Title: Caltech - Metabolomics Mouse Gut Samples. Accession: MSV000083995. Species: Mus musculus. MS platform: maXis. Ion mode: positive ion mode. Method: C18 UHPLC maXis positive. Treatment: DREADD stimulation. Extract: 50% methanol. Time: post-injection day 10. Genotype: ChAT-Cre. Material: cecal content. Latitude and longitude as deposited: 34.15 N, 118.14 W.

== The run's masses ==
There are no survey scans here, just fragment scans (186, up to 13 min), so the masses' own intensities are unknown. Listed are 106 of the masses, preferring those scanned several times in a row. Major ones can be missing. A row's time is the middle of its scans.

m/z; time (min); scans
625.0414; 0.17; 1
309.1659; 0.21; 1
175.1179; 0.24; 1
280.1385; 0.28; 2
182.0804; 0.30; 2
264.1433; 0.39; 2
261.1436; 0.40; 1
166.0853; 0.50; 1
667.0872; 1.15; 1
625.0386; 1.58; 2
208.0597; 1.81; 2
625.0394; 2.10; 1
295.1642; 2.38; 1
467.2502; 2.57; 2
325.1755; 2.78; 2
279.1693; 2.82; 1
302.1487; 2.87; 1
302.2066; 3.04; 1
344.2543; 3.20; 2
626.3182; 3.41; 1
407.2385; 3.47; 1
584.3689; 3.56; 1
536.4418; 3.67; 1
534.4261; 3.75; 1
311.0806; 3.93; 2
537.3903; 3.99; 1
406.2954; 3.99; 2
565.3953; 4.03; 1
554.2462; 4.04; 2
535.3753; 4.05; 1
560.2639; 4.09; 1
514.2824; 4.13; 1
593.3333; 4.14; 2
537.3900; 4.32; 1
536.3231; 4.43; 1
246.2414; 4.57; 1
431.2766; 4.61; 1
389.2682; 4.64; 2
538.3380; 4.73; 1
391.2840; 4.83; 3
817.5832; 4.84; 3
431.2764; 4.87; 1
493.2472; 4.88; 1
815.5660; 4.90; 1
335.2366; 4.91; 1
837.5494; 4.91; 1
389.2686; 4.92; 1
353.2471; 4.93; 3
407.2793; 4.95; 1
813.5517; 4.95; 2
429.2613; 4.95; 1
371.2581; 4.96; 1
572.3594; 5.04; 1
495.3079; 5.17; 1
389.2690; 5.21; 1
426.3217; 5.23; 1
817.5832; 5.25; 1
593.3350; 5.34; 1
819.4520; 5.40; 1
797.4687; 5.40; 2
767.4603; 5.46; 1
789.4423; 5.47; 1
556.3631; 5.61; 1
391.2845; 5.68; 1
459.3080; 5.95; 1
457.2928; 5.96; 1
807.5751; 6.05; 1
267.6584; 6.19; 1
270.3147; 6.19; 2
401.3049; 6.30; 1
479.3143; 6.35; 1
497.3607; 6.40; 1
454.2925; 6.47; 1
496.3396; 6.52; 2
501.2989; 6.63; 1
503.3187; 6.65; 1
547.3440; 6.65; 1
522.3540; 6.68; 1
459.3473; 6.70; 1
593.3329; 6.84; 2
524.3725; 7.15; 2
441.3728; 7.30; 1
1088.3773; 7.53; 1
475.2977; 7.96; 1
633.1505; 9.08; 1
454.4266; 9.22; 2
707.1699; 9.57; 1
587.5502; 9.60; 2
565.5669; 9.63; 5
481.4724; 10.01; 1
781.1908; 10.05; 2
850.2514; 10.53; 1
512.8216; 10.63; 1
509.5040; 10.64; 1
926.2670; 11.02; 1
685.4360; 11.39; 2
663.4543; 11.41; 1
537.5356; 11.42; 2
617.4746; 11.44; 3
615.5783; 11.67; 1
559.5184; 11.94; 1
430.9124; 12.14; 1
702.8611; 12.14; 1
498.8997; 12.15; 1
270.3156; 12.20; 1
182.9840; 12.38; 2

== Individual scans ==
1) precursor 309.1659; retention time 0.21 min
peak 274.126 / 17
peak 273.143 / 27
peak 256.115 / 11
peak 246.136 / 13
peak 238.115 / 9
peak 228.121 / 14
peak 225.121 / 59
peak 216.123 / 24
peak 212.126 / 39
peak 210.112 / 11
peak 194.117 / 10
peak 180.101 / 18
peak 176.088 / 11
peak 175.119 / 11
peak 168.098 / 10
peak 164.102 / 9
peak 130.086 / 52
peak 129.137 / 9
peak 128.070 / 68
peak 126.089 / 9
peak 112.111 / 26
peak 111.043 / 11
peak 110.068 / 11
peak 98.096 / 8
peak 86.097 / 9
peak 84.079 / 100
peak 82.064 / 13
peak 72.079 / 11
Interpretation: Likely fructosyl-lysine, NC(CCCCNCC(=O)C(O)C(O)C(O)CO)C(=O)O (C12H24N2O7, [M+H]+). (p = 0.75). Likely class: Carboxylic acids and derivatives.
Candidates for C12H24N2O7 [M+H]+, with the chance of each:
  fructosyl-lysine, NC(CCCCNCC(=O)C(O)C(O)C(O)CO)C(=O)O (0.75)
  other (0.25)
Fragment ions:
  m/z 72.079 C4H10N+
  m/z 82.064 C5H8N+
  m/z 84.079 C5H10N+
  m/z 86.097 C5H12N+
  m/z 98.096 C6H12N+
  m/z 111.043 C6H7O2+
  m/z 112.111 C7H14N+ loss of C5H11NO7
  m/z 128.070 C6H10NO2+ loss of C6H15NO5
  m/z 130.086 C6H12NO2+ (piece *CCCCC(N)C(=O)O)
  m/z 180.101 C10H14NO2+
  m/z 194.117 C11H16NO2+
  m/z 210.112 C11H16NO3+
  m/z 212.126 C11H18NO3+
  m/z 225.121 C11H17N2O3+
  m/z 228.121 C11H18NO4+
  m/z 273.143 C12H21N2O5+ loss of 2 H2O
  m/z 274.126 C12H20NO6+ loss of H2O + NH3

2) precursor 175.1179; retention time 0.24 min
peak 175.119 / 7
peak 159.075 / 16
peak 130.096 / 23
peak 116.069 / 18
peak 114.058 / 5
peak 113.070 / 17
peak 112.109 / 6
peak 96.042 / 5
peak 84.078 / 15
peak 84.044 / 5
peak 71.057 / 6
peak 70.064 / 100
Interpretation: Likely Arginine, NC(N)=NCCCC(N)C(=O)O (C6H14N4O2, [M+H]+). (p = 0.83). Likely class: Carboxylic acids and derivatives.
Candidates for C6H14N4O2 [M+H]+, with the chance of each:
  Arginine, NC(N)=NCCCC(N)C(=O)O (0.83)
  other (0.17)
Fragment ions:
  m/z 70.064 C4H8N+ loss of C2H7N3O2
  m/z 84.044 C4H6NO+ loss of C2H9N3O
  m/z 113.070 C5H9N2O+ loss of CH6N2O
  m/z 116.069 C5H10NO2+ (piece *CCCC(N)C(=O)O)
  m/z 130.096 C5H12N3O+ loss of CH3NO
  m/z 175.119 C6H15N4O2+ precursor

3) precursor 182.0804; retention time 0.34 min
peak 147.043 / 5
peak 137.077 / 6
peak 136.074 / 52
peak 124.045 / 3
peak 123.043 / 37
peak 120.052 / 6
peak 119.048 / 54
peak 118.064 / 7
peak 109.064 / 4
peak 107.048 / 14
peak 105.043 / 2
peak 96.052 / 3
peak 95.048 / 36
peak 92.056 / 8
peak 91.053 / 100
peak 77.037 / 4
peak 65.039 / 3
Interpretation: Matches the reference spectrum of Tyrosine. Formula C9H11NO3, ion [M+H]+, structure NC(Cc1ccc(O)cc1)C(=O)O.
Fragment ions:
  m/z 65.039 C5H5+ loss of C4H7NO3
  m/z 77.037 C6H5+ phenyl
  m/z 91.053 C7H7+ benzyl/tropylium
  m/z 95.048 C6H7O+ (piece *c1ccc(O)cc1)
  m/z 107.048 C7H7O+ hydroxybenzyl
  m/z 109.064 C7H9O+ (piece *Cc1ccc(O)cc1)
  m/z 118.064 C8H8N+ loss of CH2O2 + H2O
  m/z 119.048 C8H7O+ loss of CH5NO2
  m/z 123.043 C7H7O2+ loss of C2H5NO
  m/z 136.074 C8H10NO+ tyrosine immonium
  m/z 147.043 C9H7O2+ loss of H2O + NH3

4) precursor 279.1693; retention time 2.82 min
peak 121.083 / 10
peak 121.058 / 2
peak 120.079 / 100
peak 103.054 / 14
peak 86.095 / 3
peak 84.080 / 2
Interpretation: Tentatively 2-[[(2S)-2-amino-3-phenylpropanoyl]amino]hexanoic acid, CCCCC(NC(=O)C(N)Cc1ccccc1)C(=O)O or a related isomer (C15H22N2O3, [M+H]+). (p = 0.52). Likely class: Carboxylic acids and derivatives.
Fragment ions:
  m/z 103.054 C8H7+ loss of C7H16N2O3
  m/z 120.079 C8H10N+ loss of C7H13NO3

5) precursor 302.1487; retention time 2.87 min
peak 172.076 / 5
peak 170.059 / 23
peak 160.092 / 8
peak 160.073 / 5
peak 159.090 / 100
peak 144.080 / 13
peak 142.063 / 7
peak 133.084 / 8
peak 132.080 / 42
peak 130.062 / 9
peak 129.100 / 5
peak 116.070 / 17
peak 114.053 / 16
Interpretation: [M+H]+ of C16H19N3O3; probably trp-pro, NC(Cc1c[nH]c2ccccc12)C(=O)N1CCCC1C(=O)O or a near isomer. (p = 0.84). Likely class: Carboxylic acids and derivatives.
Fragment ions:
  m/z 116.070 C5H10NO2+ loss of C11H10N2O
  m/z 132.080 C9H10N+ loss of C7H10N2O3
  m/z 142.063 C10H8N+ loss of C6H12N2O3
  m/z 144.080 C10H10N+ loss of C6H10N2O3
  m/z 159.090 C10H11N2+ loss of C6H9NO3
  m/z 170.059 C11H8NO+ loss of C5H12N2O2

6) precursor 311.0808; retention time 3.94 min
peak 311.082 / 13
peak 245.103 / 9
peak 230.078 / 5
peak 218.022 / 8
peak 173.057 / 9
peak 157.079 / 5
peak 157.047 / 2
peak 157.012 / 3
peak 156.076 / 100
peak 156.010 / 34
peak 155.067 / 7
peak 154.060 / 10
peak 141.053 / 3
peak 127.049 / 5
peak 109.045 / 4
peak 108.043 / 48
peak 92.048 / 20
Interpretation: Putatively Sulfadimethoxine (C12H14N4O4S, [M+H]+): COc1cc(NS(=O)(=O)c2ccc(N)cc2)nc(OC)n1 Ambiguous: Sulfadoxine (COc1ncnc(NS(=O)(=O)c2ccc(N)cc2)c1OC) fits too. (Benzenoids / Benzene and substituted derivatives).
Fragment ions:
  m/z 92.048 C6H6N+
  m/z 108.043 C6H6NO+
  m/z 127.049 C5H7N2O2+ loss of C7H8N2O2S
  m/z 141.053 C7H9O3+ loss of C5H6N4OS
  m/z 154.060 C6H8N3O2+ loss of C6H7NO2S
  m/z 156.010 C6H6NO2S+ loss of C6H9N3O2
  m/z 156.076 C6H10N3O2+ loss of C6H5NO2S
  m/z 218.022 C6H8N3O4S+ loss of C6H7N
  m/z 245.103 C12H13N4O2+ loss of H2O2S
  m/z 311.082 C12H15N4O4S+ precursor

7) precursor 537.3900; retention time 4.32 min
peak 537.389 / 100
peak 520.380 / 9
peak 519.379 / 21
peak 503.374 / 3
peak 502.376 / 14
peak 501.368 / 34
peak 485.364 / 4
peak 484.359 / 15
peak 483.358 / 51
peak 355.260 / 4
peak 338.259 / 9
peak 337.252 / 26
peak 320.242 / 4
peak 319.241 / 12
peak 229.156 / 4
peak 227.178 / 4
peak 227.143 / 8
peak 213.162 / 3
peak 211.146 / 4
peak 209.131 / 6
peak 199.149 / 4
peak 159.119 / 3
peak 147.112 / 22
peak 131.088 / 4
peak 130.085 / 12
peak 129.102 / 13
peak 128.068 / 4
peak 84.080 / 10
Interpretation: Neutral formula C30H52N2O6 ([M+H]+); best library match Lys-CA, SMILES CC(CCC(=O)NC(CCCCN)C(=O)O)C1CCC2C3C(O)CC4CC(O)CCC4(C)C3CC(O)C12C.
Fragment ions:
  m/z 84.080 C5H10N+
  m/z 129.102 C6H13N2O+
  m/z 130.085 C6H12NO2+ (piece *C(CCCCN)C(=O)O)
  m/z 147.112 C6H15N2O2+ (piece *NC(CCCCN)C(=O)O)
  m/z 209.131 C16H17+
  m/z 211.146 C16H19+
  m/z 213.162 C16H21+
  m/z 227.143 C16H19O+
  m/z 227.178 C17H23+
  m/z 501.368 C30H49N2O4+ loss of 2 H2O
  m/z 502.376 C30H50N2O4+•
  m/z 537.389 C30H53N2O6+ precursor

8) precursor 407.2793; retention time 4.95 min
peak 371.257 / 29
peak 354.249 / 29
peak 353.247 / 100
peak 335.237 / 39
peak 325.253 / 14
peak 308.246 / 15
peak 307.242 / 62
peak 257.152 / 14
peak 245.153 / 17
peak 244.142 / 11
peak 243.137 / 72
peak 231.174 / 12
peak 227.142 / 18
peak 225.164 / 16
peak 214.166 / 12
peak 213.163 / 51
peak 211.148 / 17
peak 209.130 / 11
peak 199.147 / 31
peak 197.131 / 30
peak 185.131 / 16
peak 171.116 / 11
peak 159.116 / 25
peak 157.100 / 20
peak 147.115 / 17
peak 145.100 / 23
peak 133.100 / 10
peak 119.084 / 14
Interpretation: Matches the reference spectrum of 3-alpha-7-beta-12-keto. Formula C24H38O5, ion [M+H]+, structure OC1CCC2(C)C(C1)CC(O)C1C2CC(=O)C2(C)C(C(C)CCC(=O)O)CCC12. Class: Lipids and lipid-like molecules > Steroids and steroid derivatives.
Fragment ions:
  m/z 119.084 C9H11+
  m/z 133.100 C10H13+
  m/z 145.100 C11H13+
  m/z 147.115 C11H15+
  m/z 157.100 C12H13+
  m/z 159.116 C12H15+
  m/z 171.116 C13H15+
  m/z 185.131 C14H17+
  m/z 197.131 C15H17+
  m/z 199.147 C15H19+
  m/z 211.148 C16H19+
  m/z 213.163 C16H21+ loss of C8H18O5
  m/z 245.153 C16H21O2+ loss of C8H18O3
  m/z 353.247 C24H33O2+ loss of 3 H2O
  m/z 371.257 C24H35O3+ loss of 2 H2O

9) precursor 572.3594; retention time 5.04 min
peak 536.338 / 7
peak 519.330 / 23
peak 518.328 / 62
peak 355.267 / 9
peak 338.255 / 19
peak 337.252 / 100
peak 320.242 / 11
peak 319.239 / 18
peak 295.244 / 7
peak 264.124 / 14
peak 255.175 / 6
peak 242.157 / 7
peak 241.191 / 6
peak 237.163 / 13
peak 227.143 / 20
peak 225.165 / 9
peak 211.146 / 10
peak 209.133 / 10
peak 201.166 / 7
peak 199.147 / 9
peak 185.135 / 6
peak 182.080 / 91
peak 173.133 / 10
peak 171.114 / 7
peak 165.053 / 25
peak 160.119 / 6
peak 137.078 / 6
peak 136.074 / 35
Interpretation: Level 2: Tyr-CA | C33H49NO7 | [M+H]+ | CC(CCC(=O)NC(Cc1ccc(O)cc1)C(=O)O)C1CCC2C3C(O)CC4CC(O)CCC4(C)C3CC(O)C12C.
Fragment ions:
  m/z 136.074 C8H10NO+ tyrosine immonium
  m/z 165.053 C9H9O3+ (piece *C(Cc1ccc(O)cc1)C(=O)O)
  m/z 182.080 C9H12NO3+ (piece *NC(Cc1ccc(O)cc1)C(=O)O)
  m/z 199.147 C15H19+
  m/z 211.146 C16H19+
  m/z 227.143 C16H19O+
  m/z 237.163 C18H21+
  m/z 319.239 C24H31+
  m/z 320.242 C16H34NO5+
  m/z 337.252 C24H33O+

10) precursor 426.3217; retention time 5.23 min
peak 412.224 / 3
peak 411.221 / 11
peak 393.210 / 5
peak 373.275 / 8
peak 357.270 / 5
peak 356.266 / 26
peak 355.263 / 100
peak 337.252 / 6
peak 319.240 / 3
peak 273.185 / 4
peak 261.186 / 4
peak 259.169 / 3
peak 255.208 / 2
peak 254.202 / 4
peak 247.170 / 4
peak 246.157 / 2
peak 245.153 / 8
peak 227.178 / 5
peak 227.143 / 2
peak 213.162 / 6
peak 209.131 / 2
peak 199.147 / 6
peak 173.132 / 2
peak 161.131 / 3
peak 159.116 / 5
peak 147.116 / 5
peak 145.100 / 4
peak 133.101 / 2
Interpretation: [M+NH4]+ of C24H40O5: cholic acid, CC(CCC(=O)O)C1CCC2C3C(O)CC4CC(O)CCC4(C)C3CC(O)C12C, or an isomer much like it. (p = 0.98).
Candidates for C24H40O5 [M+NH4]+, with the chance of each:
  cholic acid, CC(CCC(=O)O)C1CCC2C3C(O)CC4CC(O)CCC4(C)C3CC(O)C12C (0.45)
  Muricholic acid, CC(CCC(=O)O)C1CCC2C3C(O)C(O)C4CC(O)CCC4(C)C3CCC12C (0.10)
  CC(CCC(=O)O)C1C(O)CC2C3C(O)CC4CCCCC4(C)C3CC(O)C21C (0.07)
  CC(CCC(=O)O)C1CC(O)C2C3CCC4CC(O)CCC4(C)C3C(O)CC12C (0.05)
  1,3,12-Trihydroxycholan-24-oic acid, CC(CCC(=O)O)C1CCC2C3CCC4CC(O)CC(O)C4(C)C3CC(O)C12C (0.04)
  other (0.29)
Fragment ions:
  m/z 145.100 C11H13+
  m/z 147.116 C11H15+
  m/z 159.116 C12H15+
  m/z 199.147 C15H19+
  m/z 213.162 C16H21+
  m/z 227.178 C17H23+
  m/z 337.252 C24H33O+
  m/z 355.263 C24H35O2+

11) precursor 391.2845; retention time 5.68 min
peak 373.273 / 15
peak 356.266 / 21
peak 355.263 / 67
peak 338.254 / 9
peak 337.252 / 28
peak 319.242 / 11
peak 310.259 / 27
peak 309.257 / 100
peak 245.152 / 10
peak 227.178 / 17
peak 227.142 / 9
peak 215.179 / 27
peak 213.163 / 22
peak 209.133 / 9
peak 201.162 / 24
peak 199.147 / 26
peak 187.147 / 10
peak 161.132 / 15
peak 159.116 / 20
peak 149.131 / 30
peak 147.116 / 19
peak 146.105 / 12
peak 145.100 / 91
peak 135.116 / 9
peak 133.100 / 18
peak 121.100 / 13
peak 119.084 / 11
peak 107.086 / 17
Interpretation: C24H38O4, seen as [M+H]+. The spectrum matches 12-Ketolithocholic acid, CC(CCC(=O)O)C1CCC2C3CCC4CC(O)CCC4(C)C3CC(=O)C12C (MSI level 2). (Steroids and steroid derivatives).
Fragment ions:
  m/z 107.086 C8H11+
  m/z 119.084 C9H11+
  m/z 121.100 C9H13+
  m/z 133.100 C10H13+
  m/z 135.116 C10H15+
  m/z 145.100 C11H13+
  m/z 147.116 C11H15+
  m/z 149.131 C11H17+
  m/z 159.116 C12H15+
  m/z 161.132 C12H17+
  m/z 187.147 C14H19+
  m/z 199.147 C15H19+ loss of C9H20O4
  m/z 201.162 C15H21+ loss of C9H18O4
  m/z 213.163 C16H21+ loss of C8H18O4
  m/z 215.179 C16H23+ loss of C8H16O4
  m/z 227.178 C17H23+ loss of C7H16O4
  m/z 245.152 C16H21O2+ loss of C8H18O2
  m/z 309.257 C23H33+
  m/z 337.252 C24H33O+ loss of 3 H2O
  m/z 355.263 C24H35O2+ loss of 2 H2O
  m/z 373.273 C24H37O3+ loss of H2O

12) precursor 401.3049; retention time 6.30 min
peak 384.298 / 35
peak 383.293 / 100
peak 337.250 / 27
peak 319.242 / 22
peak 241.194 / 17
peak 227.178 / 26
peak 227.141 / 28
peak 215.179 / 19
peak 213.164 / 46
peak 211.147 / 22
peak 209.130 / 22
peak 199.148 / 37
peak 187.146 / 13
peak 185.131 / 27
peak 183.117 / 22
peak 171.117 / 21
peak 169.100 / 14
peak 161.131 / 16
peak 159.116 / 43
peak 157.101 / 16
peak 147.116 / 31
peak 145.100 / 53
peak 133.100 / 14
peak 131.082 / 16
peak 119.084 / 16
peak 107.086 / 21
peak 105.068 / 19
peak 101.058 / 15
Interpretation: Tentatively CCOC(=O)CCC(C)C1CCC2C3C(O)CC4CC(O)CCC4(C)C3CC(O)C12C (C26H44O5, [M+H-2H2O]+). (p = 0.68). Likely class: Steroids and steroid derivatives.
Candidates for C26H44O5 [M+H-2H2O]+, with the chance of each:
  CCOC(=O)CCC(C)C1CCC2C3C(O)CC4CC(O)CCC4(C)C3CC(O)C12C (0.68)
  Dihomocholic acid, CC(CCCCC(=O)O)C1CCC2C3C(O)CC4CC(O)CCC4(C)C3CC(O)C12C (0.03)
  other (0.29)
Fragment ions:
  m/z 101.058 C5H9O2+
  m/z 107.086 C8H11+
  m/z 119.084 C9H11+
  m/z 133.100 C10H13+
  m/z 145.100 C11H13+
  m/z 147.116 C11H15+
  m/z 159.116 C12H15+
  m/z 161.131 C12H17+
  m/z 169.100 C13H13+
  m/z 185.131 C14H17+
  m/z 199.148 C15H19+
  m/z 211.147 C16H19+ loss of C10H22O3
  m/z 215.179 C16H23+ loss of C10H18O3
  m/z 227.141 C16H19O+ loss of C10H22O2
  m/z 227.178 C17H23+ loss of C9H18O3
  m/z 241.194 C18H25+ loss of C8H16O3
  m/z 337.250 C24H33O+
  m/z 383.293 C26H39O2+ loss of H2O

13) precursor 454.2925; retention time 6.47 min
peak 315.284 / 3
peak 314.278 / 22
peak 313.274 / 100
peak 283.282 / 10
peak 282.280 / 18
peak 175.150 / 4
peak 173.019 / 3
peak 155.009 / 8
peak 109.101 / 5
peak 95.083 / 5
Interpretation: Level 3: LPE 16:0 | C21H44NO7P | [M+H]+.
Fragment ions:
  m/z 109.101 C8H13+
  m/z 155.009 C3H8O5P+

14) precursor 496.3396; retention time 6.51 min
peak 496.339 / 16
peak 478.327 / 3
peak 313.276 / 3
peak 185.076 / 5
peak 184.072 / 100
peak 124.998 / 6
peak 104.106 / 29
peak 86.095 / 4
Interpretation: Lipid: LPC 16:0 (C24H50NO7P, [M+H]+).
Fragment ions:
  m/z 104.106 C5H14NO+
  m/z 124.998 C2H6O4P+
  m/z 184.072 C5H15NO4P+
  m/z 496.339 C24H51NO7P+ precursor

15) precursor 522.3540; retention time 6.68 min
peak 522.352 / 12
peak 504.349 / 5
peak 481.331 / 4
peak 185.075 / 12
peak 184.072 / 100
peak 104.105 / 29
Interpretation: Lipid: LPC 18:1 (C26H52NO7P, [M+H]+).
Fragment ions:
  m/z 184.072 C5H15NO4P+
  m/z 522.352 C26H53NO7P+ precursor

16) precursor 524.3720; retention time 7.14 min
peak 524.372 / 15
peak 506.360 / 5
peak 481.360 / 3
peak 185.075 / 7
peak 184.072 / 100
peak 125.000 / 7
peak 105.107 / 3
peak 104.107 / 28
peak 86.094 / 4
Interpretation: Level 3: LPC 18:0 | C26H54NO7P | [M+H]+.
Fragment ions:
  m/z 104.107 C5H14NO+
  m/z 125.000 C2H6O4P+
  m/z 184.072 C5H15NO4P+
  m/z 506.360 C26H53NO6P+ loss of H2O
  m/z 524.372 C26H55NO7P+ precursor

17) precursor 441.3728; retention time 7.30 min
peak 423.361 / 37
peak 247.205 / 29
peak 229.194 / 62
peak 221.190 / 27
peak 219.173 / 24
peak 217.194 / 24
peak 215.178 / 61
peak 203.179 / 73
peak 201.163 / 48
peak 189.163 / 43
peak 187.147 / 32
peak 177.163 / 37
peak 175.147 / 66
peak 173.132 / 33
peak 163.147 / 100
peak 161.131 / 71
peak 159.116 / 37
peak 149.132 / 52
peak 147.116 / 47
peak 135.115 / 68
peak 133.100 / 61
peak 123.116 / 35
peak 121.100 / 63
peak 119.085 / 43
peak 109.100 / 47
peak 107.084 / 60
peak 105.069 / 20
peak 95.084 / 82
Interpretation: Soyaspongenol C, C30H48O2, [M+H]+, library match (level 2). SMILES CC1(C)C=CC2(C)CCC3(C)C(=CCC4C5(C)CCC(O)C(C)(CO)C5CCC43C)C2C1.
Fragment ions:
  m/z 95.084 C7H11+
  m/z 105.069 C8H9+
  m/z 107.084 C8H11+
  m/z 109.100 C8H13+
  m/z 119.085 C9H11+
  m/z 121.100 C9H13+
  m/z 123.116 C9H15+
  m/z 133.100 C10H13+
  m/z 135.115 C10H15+
  m/z 147.116 C11H15+
  m/z 149.132 C11H17+
  m/z 159.116 C12H15+
  m/z 161.131 C12H17+
  m/z 163.147 C12H19+
  m/z 173.132 C13H17+
  m/z 175.147 C13H19+
  m/z 177.163 C13H21+
  m/z 187.147 C14H19+
  m/z 189.163 C14H21+
  m/z 201.163 C15H21+
  m/z 203.179 C15H23+
  m/z 215.178 C16H23+
  m/z 217.194 C16H25+
  m/z 219.173 C15H23O+
  m/z 221.190 C15H25O+
  m/z 229.194 C17H25+
  m/z 247.205 C17H27O+ loss of C13H22O
  m/z 423.361 C30H47O+ loss of H2O

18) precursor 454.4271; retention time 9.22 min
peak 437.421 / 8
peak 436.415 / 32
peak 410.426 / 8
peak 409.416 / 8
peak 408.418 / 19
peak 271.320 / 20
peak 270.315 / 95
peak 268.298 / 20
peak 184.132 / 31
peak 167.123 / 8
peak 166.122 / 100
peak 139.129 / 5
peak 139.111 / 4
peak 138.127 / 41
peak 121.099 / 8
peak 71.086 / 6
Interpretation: Tentatively 10-(octadecylamino)-10-oxodecanoic acid, CCCCCCCCCCCCCCCCCCNC(=O)CCCCCCCCC(=O)O or a related isomer (C28H55NO3, [M+H]+). (p = 0.69). Likely class: Fatty Acyls.
Fragment ions:
  m/z 71.086 C5H11+
  m/z 138.127 C9H16N+
  m/z 139.111 C9H15O+
  m/z 166.122 C10H16NO+
  m/z 184.132 C10H18NO2+
  m/z 268.298 C18H38N+ loss of C10H18O3
  m/z 270.315 C18H40N+ loss of C10H16O3
  m/z 408.418 C27H54NO+ loss of CH2O2
  m/z 436.415 C28H54NO2+ loss of H2O

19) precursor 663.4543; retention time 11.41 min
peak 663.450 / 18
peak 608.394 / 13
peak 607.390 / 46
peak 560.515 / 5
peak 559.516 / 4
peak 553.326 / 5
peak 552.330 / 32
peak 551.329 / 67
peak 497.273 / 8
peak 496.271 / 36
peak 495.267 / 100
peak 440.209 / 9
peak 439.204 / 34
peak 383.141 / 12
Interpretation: Likely Tris(2,4-di-tert-butylphenyl)phosphate, CC(C)(C)c1ccc(OP(=O)(Oc2ccc(C(C)(C)C)cc2C(C)(C)C)Oc2ccc(C(C)(C)C)cc2C(C)(C)C)c(C(C)(C)C)c1 (C42H63O4P, [M+H]+).

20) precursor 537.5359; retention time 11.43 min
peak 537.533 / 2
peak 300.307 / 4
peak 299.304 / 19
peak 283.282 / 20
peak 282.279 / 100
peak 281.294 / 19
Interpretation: Tentatively N-[2-(hexadecanoylamino)ethyl]hexadecanamide, CCCCCCCCCCCCCCCC(=O)NCCNC(=O)CCCCCCCCCCCCCCC or a related isomer (C34H68N2O2, [M+H]+). (p = 0.68). Likely class: Fatty Acyls.
Fragment ions:
  m/z 281.294 C18H37N2+
  m/z 282.279 C18H36NO+
  m/z 299.304 C18H39N2O+
  m/z 537.533 C34H69N2O2+ precursor

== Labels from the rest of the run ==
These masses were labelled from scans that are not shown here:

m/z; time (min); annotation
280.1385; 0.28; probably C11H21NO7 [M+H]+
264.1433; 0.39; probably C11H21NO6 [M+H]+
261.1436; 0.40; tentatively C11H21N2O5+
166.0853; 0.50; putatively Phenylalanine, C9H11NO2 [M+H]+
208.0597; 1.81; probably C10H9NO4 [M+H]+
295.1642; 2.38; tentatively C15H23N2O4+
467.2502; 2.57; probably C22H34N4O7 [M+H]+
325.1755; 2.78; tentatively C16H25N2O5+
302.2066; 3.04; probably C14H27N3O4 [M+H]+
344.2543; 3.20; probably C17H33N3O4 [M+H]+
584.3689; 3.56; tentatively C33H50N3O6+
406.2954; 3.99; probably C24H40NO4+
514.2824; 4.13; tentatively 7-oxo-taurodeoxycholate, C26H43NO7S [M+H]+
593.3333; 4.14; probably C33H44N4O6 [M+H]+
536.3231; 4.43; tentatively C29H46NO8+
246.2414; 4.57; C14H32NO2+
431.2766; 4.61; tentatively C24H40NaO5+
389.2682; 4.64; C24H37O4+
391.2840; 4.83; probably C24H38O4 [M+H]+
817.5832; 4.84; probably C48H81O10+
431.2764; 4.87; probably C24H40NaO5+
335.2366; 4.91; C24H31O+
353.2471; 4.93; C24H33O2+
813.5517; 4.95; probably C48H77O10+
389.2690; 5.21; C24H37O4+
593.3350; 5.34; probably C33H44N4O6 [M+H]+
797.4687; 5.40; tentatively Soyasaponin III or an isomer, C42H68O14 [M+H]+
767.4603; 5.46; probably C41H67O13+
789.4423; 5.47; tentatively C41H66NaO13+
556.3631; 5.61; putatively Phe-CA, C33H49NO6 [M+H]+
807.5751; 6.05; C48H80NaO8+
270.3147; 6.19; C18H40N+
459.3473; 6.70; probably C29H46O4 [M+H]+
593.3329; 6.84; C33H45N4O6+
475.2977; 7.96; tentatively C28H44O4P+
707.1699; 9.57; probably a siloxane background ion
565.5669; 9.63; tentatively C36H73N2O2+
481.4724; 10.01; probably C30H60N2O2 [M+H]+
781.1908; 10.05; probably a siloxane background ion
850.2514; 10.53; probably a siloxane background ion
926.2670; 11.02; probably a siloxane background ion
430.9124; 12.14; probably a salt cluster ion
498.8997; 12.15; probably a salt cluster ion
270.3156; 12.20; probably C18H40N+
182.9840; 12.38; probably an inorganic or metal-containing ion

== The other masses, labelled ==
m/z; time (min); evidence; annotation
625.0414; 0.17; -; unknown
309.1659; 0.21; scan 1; likely fructosyl-lysine, C12H24N2O7 [M+H]+
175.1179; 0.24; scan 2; likely Arginine, C6H14N4O2 [M+H]+
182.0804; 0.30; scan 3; putatively Tyrosine, C9H11NO3 [M+H]+
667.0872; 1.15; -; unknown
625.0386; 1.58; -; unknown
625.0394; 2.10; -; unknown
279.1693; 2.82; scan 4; tentatively 2-[[(2S)-2-amino-3-phenylpropanoyl]amino]hexanoic acid or an isomer, C15H22N2O3 [M+H]+
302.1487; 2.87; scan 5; likely trp-pro or an isomer, C16H19N3O3 [M+H]+
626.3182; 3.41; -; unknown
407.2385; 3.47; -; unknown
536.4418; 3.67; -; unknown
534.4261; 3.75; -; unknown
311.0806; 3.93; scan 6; putatively Sulfadimethoxine or an isomer, C12H14N4O4S [M+H]+, often an added standard
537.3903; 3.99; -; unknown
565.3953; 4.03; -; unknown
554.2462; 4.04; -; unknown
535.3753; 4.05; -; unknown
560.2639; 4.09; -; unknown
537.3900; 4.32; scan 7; putatively Lys-CA, C30H52N2O6 [M+H]+
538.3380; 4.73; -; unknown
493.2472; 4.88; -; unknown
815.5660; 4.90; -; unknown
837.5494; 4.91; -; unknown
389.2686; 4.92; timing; probably [M+H-H2O]+ of the molecule that gives 407.2793 (putatively 3-alpha-7-beta-12-keto)
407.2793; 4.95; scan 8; putatively 3-alpha-7-beta-12-keto, C24H38O5 [M+H]+
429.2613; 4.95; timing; probably [M+Na]+ of the molecule that gives 407.2793 (putatively 3-alpha-7-beta-12-keto)
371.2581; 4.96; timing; probably [M+H-2H2O]+ of the molecule that gives 407.2793 (putatively 3-alpha-7-beta-12-keto)
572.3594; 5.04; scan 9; putatively Tyr-CA, C33H49NO7 [M+H]+
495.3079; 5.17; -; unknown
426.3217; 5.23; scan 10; cholic acid or an isomer, C24H40O5 [M+NH4]+
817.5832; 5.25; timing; probably [2M+H]+ of the molecule that gives 426.3217 (cholic acid or an isomer)
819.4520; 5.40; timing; probably [M+Na]+ of the molecule that gives 797.4687 (tentatively Soyasaponin III or an isomer)
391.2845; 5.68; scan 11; putatively 12-Ketolithocholic acid, C24H38O4 [M+H]+
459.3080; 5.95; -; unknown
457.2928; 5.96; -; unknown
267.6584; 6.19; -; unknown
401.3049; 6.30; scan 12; tentatively CCOC(=O)CCC(C)C1CCC2C3C(O)CC4CC(O)CCC4(C)C3CC(O)C12C, C26H44O5 [M+H-2H2O]+
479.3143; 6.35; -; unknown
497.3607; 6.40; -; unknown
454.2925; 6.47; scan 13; LPE 16:0, C21H44NO7P [M+H]+
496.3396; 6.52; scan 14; LPC 16:0, C24H50NO7P [M+H]+
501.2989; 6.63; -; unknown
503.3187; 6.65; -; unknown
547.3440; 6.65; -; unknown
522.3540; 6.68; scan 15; LPC 18:1, C26H52NO7P [M+H]+
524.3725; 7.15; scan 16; LPC 18:0, C26H54NO7P [M+H]+
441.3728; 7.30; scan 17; putatively Soyaspongenol C, C30H48O2 [M+H]+
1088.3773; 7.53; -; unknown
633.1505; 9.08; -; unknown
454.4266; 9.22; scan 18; tentatively 10-(octadecylamino)-10-oxodecanoic acid or an isomer, C28H55NO3 [M+H]+, usually a lab contaminant
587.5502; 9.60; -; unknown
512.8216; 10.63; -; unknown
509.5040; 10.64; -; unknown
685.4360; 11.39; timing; probably [M+Na]+ of the molecule that gives 663.4543 (likely Tris(2,4-di-tert-butylphenyl)phosphate), usually a lab contaminant
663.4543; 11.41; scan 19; likely Tris(2,4-di-tert-butylphenyl)phosphate, C42H63O4P [M+H]+, usually a lab contaminant
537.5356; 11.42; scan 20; tentatively N-[2-(hexadecanoylamino)ethyl]hexadecanamide or an isomer, C34H68N2O2 [M+H]+, usually a lab contaminant
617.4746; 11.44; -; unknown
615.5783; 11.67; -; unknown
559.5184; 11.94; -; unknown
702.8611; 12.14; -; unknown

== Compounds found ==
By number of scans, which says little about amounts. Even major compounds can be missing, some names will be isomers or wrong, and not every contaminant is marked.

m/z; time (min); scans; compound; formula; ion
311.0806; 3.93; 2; putatively Sulfadimethoxine or an isomer, often an added standard; C12H14N4O4S; [M+H]+
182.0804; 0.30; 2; putatively Tyrosine; C9H11NO3; [M+H]+
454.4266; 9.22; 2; tentatively 10-(octadecylamino)-10-oxodecanoic acid or an isomer, usually a lab contaminant; C28H55NO3; [M+H]+
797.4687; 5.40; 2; tentatively Soyasaponin III or an isomer; C42H68O14; [M+H]+
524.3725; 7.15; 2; LPC 18:0; C26H54NO7P; [M+H]+
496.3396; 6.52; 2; LPC 16:0; C24H50NO7P; [M+H]+
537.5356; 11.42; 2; tentatively N-[2-(hexadecanoylamino)ethyl]hexadecanamide or an isomer, usually a lab contaminant; C34H68N2O2; [M+H]+
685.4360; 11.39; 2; likely Tris(2,4-di-tert-butylphenyl)phosphate, usually a lab contaminant; C42H63O4P; probably [M+Na]+
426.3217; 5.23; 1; cholic acid or an isomer; C24H40O5; [M+NH4]+
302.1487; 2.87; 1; likely trp-pro or an isomer; C16H19N3O3; [M+H]+
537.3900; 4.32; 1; putatively Lys-CA; C30H52N2O6; [M+H]+
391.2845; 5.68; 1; putatively 12-Ketolithocholic acid; C24H38O4; [M+H]+
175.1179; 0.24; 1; likely Arginine; C6H14N4O2; [M+H]+
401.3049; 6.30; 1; tentatively CCOC(=O)CCC(C)C1CCC2C3C(O)CC4CC(O)CCC4(C)C3CC(O)C12C; C26H44O5; [M+H-2H2O]+
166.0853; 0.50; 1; putatively Phenylalanine; C9H11NO2; [M+H]+
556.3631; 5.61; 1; putatively Phe-CA; C33H49NO6; [M+H]+
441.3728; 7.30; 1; putatively Soyaspongenol C; C30H48O2; [M+H]+
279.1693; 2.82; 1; tentatively 2-[[(2S)-2-amino-3-phenylpropanoyl]amino]hexanoic acid or an isomer; C15H22N2O3; [M+H]+
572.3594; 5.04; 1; putatively Tyr-CA; C33H49NO7; [M+H]+
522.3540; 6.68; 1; LPC 18:1; C26H52NO7P; [M+H]+
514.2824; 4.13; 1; tentatively 7-oxo-taurodeoxycholate; C26H43NO7S; [M+H]+
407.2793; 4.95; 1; putatively 3-alpha-7-beta-12-keto; C24H38O5; [M+H]+
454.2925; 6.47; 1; LPE 16:0; C21H44NO7P; [M+H]+
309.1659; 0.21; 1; likely fructosyl-lysine; C12H24N2O7; [M+H]+